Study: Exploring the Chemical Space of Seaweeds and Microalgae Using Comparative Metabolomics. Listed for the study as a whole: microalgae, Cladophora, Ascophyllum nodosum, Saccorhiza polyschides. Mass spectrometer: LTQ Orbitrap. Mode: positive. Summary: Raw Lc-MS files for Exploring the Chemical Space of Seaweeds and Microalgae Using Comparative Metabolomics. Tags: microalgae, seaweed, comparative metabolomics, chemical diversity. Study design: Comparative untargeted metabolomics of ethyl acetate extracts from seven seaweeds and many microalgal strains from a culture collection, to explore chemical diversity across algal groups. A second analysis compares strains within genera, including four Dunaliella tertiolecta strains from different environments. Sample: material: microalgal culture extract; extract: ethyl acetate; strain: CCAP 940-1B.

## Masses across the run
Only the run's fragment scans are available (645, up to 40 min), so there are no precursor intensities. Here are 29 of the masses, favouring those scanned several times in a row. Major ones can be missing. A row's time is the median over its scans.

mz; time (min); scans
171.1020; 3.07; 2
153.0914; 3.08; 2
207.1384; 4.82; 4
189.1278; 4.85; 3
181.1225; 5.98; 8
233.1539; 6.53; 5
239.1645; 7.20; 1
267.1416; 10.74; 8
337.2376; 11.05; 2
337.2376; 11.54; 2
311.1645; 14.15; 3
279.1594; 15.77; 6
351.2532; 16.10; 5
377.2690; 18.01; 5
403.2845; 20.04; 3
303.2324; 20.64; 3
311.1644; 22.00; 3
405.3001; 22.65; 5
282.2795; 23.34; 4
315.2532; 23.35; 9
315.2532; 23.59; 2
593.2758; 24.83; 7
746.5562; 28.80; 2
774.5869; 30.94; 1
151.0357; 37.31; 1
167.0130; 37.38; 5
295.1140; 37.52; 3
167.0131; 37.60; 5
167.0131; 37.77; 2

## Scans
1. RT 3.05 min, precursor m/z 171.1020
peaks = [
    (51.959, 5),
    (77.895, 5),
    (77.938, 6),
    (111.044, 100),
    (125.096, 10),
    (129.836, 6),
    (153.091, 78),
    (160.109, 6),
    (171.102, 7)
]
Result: Likely formula C9H14O3 ([M+H]+, ion C9H15O3+).
Fragment ions:
171.102 precursor
153.091 C9H13O2+ (loss of H2O)
125.096 C8H13O+ (loss of CH2O2)
111.044 C6H7O2+ (loss of C3H8O)

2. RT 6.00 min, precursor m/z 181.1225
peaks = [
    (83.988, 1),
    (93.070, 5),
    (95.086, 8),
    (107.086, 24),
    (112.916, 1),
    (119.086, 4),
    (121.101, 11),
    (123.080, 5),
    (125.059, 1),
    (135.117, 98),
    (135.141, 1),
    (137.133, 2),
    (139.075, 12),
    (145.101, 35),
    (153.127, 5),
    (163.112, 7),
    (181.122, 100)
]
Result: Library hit: Dihydroactinidiolide; C11H16O2; [M+H]+; CC1(C)CCCC2(C)OC(=O)C=C12.
Fragment ions:
181.122 precursor
163.112 C11H15O+ (loss of H2O)
153.127 C10H17O+ (loss of CO)
145.101 C11H13+ (loss of 2 H2O)
139.075 C8H11O2+ (loss of C3H6)
137.133 C10H17+ (loss of CO2)
135.117 C10H15+ (loss of CH2O2)
125.059 C7H9O2+ (loss of C4H8)
123.080 C8H11O+ (loss of C3H6O)
121.101 C9H13+ (loss of C2H4O2)
119.086 C9H11+ (loss of C2H6O2)
107.086 C8H11+ (loss of C3H6O2)
95.086 C7H11+ (loss of C4H6O2)
93.070 C7H9+ (loss of C4H8O2)

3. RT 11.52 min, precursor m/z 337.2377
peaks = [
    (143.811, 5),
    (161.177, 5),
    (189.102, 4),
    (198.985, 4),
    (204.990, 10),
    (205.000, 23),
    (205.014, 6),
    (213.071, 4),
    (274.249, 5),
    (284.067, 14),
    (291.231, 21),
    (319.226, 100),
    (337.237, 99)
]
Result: Likely formula C20H32O4 ([M+H]+, ion C20H33O4+).
Fragment ions:
337.237 precursor
319.226 C20H31O3+ (loss of H2O)
291.231 C19H31O2+ (loss of CH2O2)

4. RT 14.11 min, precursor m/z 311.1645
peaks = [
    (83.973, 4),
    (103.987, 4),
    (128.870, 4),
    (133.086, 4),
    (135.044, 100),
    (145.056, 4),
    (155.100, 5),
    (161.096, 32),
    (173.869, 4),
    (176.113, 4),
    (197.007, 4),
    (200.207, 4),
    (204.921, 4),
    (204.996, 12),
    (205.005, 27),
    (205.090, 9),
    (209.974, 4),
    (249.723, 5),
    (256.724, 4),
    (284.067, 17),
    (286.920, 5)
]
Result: [M+H]+ of C20H22O3, probably Avobenzone, COc1ccc(C(=O)CC(=O)c2ccc(C(C)(C)C)cc2)cc1. Class: Linear 1,3-diarylpropanoids. A better scan would help confirm this.
Fragment ions:
161.096 C11H13O+ (*C(=O)c1ccc(C(C)(C)C)cc1)
135.044 C8H7O2+ methylenedioxybenzyl or methoxybenzoyl
Chance of each structure for C20H22O3 [M+H]+:
Avobenzone, COc1ccc(C(=O)CC(=O)c2ccc(C(C)(C)C)cc2)cc1 0.84
not listed 0.16

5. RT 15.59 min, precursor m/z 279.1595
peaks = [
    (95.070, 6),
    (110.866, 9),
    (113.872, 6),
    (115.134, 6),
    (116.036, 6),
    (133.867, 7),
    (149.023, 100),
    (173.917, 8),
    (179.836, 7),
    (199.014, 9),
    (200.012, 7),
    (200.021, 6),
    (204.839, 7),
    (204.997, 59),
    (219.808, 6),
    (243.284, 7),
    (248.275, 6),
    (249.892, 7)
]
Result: Likely formula C16H22O4 ([M+H]+, ion C16H23O4+). Class: Benzene and substituted derivatives.
Fragment ions:
149.023 C8H5O3+ (loss of C8H18O)

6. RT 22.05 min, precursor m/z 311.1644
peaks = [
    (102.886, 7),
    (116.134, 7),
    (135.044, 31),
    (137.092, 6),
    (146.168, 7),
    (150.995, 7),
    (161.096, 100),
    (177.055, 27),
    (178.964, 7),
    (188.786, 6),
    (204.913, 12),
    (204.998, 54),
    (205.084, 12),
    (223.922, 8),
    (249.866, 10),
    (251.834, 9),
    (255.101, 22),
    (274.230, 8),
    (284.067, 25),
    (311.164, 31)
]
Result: Tentatively Avobenzone, COc1ccc(C(=O)CC(=O)c2ccc(C(C)(C)C)cc2)cc1 or a related isomer (C20H22O3, [M+H]+). A better scan would help confirm this.
Fragment ions:
311.164 precursor
255.101 C16H15O3+ (loss of C4H8)
177.055 C10H9O3+ (loss of C10H14)
161.096 C11H13O+ (loss of C9H10O2)
135.044 C8H7O2+ (loss of C12H16O)
Chance of each structure for C20H22O3 [M+H]+:
Avobenzone, COc1ccc(C(=O)CC(=O)c2ccc(C(C)(C)C)cc2)cc1 0.44
not listed 0.56

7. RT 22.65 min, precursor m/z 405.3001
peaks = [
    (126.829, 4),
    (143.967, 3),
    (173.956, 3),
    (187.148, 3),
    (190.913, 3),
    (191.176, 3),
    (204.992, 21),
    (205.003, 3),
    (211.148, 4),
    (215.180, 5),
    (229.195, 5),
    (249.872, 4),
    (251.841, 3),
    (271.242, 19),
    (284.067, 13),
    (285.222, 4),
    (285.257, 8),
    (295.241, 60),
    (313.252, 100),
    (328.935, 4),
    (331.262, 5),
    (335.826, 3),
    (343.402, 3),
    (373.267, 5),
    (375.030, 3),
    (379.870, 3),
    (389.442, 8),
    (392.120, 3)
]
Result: Likely formula C25H40O4 ([M+H]+, ion C25H41O4+).
Fragment ions:
313.252 C22H33O+ (loss of C3H8O3)
295.241 C22H31+
285.257 C21H33+ (loss of C4H8O4)
271.242 C20H31+ (loss of C5H10O4)
229.195 C17H25+ (loss of C8H16O4)
215.180 C16H23+ (loss of C9H18O4)
211.148 C16H19+

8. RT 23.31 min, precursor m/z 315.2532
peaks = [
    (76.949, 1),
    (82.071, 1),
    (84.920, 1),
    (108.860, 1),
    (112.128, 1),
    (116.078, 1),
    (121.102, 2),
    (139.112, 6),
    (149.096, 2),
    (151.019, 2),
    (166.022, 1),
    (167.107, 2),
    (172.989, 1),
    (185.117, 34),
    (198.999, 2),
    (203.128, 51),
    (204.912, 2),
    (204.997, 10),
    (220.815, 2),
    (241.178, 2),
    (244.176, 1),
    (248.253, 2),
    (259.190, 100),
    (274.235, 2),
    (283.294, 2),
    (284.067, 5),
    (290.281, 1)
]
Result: Neutral formula C18H34O4 ([M+H]+); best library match Dibutyl sebacate, SMILES O(CCCC)C(=O)CCCCCCCCC(=O)OCCCC.
Fragment ions:
259.190 C14H27O4+ (*OC(=O)CCCCCCCCC(=O)OCCCC)
203.128 C10H19O4+ (loss of C8H16)
185.117 C10H17O3+ (loss of C8H18O)
167.107 C10H15O2+
149.096 C10H13O+
139.112 C9H15O+ (loss of C9H20O3)
121.102 C9H13+

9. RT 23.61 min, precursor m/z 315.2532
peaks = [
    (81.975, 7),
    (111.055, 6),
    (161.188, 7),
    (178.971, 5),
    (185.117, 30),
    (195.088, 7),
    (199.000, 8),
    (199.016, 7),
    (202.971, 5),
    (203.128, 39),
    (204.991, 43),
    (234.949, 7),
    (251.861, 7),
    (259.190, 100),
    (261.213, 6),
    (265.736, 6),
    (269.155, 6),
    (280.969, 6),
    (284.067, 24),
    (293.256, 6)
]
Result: [M+H]+ of C18H34O4, probably Dibutyl sebacate, CCCCOC(=O)CCCCCCCCC(=O)OCCCC. Class: Fatty Acyls.
Fragment ions:
259.190 C14H27O4+ (*OC(=O)CCCCCCCCC(=O)OCCCC)
203.128 C10H19O4+ (loss of C8H16)
185.117 C10H17O3+ (loss of C8H18O)
Chance of each structure for C18H34O4 [M+H]+:
Dibutyl sebacate, CCCCOC(=O)CCCCCCCCC(=O)OCCCC 0.84
not listed 0.16

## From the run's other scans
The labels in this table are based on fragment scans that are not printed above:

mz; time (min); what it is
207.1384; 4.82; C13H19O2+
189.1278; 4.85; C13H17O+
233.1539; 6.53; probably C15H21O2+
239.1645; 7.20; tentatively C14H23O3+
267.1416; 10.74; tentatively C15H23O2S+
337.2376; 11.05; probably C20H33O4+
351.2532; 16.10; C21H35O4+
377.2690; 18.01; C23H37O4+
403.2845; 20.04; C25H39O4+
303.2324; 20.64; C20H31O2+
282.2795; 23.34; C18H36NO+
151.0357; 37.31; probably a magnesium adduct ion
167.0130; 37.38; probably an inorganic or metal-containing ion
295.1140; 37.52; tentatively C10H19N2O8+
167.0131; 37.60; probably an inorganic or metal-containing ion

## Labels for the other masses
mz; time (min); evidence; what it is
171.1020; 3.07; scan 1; probably C9H14O3 [M+H]+
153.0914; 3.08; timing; probably [M+H-H2O]+ of the molecule that gives 171.1020 (C9H14O3)
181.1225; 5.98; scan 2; putatively Dihydroactinidiolide, C11H16O2 [M+H]+
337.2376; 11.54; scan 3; probably C20H32O4 [M+H]+
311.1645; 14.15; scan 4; likely Avobenzone, C20H22O3 [M+H]+
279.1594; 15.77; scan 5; probably C16H22O4 [M+H]+
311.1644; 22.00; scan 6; tentatively Avobenzone or an isomer, C20H22O3 [M+H]+
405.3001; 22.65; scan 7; probably C25H40O4 [M+H]+
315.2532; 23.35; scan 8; putatively Dibutyl sebacate, C18H34O4 [M+H]+, usually a lab contaminant
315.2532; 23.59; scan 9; likely Dibutyl sebacate, C18H34O4 [M+H]+, usually a lab contaminant
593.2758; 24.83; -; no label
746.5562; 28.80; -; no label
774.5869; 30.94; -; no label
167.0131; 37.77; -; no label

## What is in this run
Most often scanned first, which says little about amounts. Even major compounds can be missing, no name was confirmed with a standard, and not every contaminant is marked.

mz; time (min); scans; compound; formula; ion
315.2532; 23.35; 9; putatively Dibutyl sebacate, usually a lab contaminant; C18H34O4; [M+H]+
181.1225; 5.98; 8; putatively Dihydroactinidiolide; C11H16O2; [M+H]+
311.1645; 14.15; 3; likely Avobenzone; C20H22O3; [M+H]+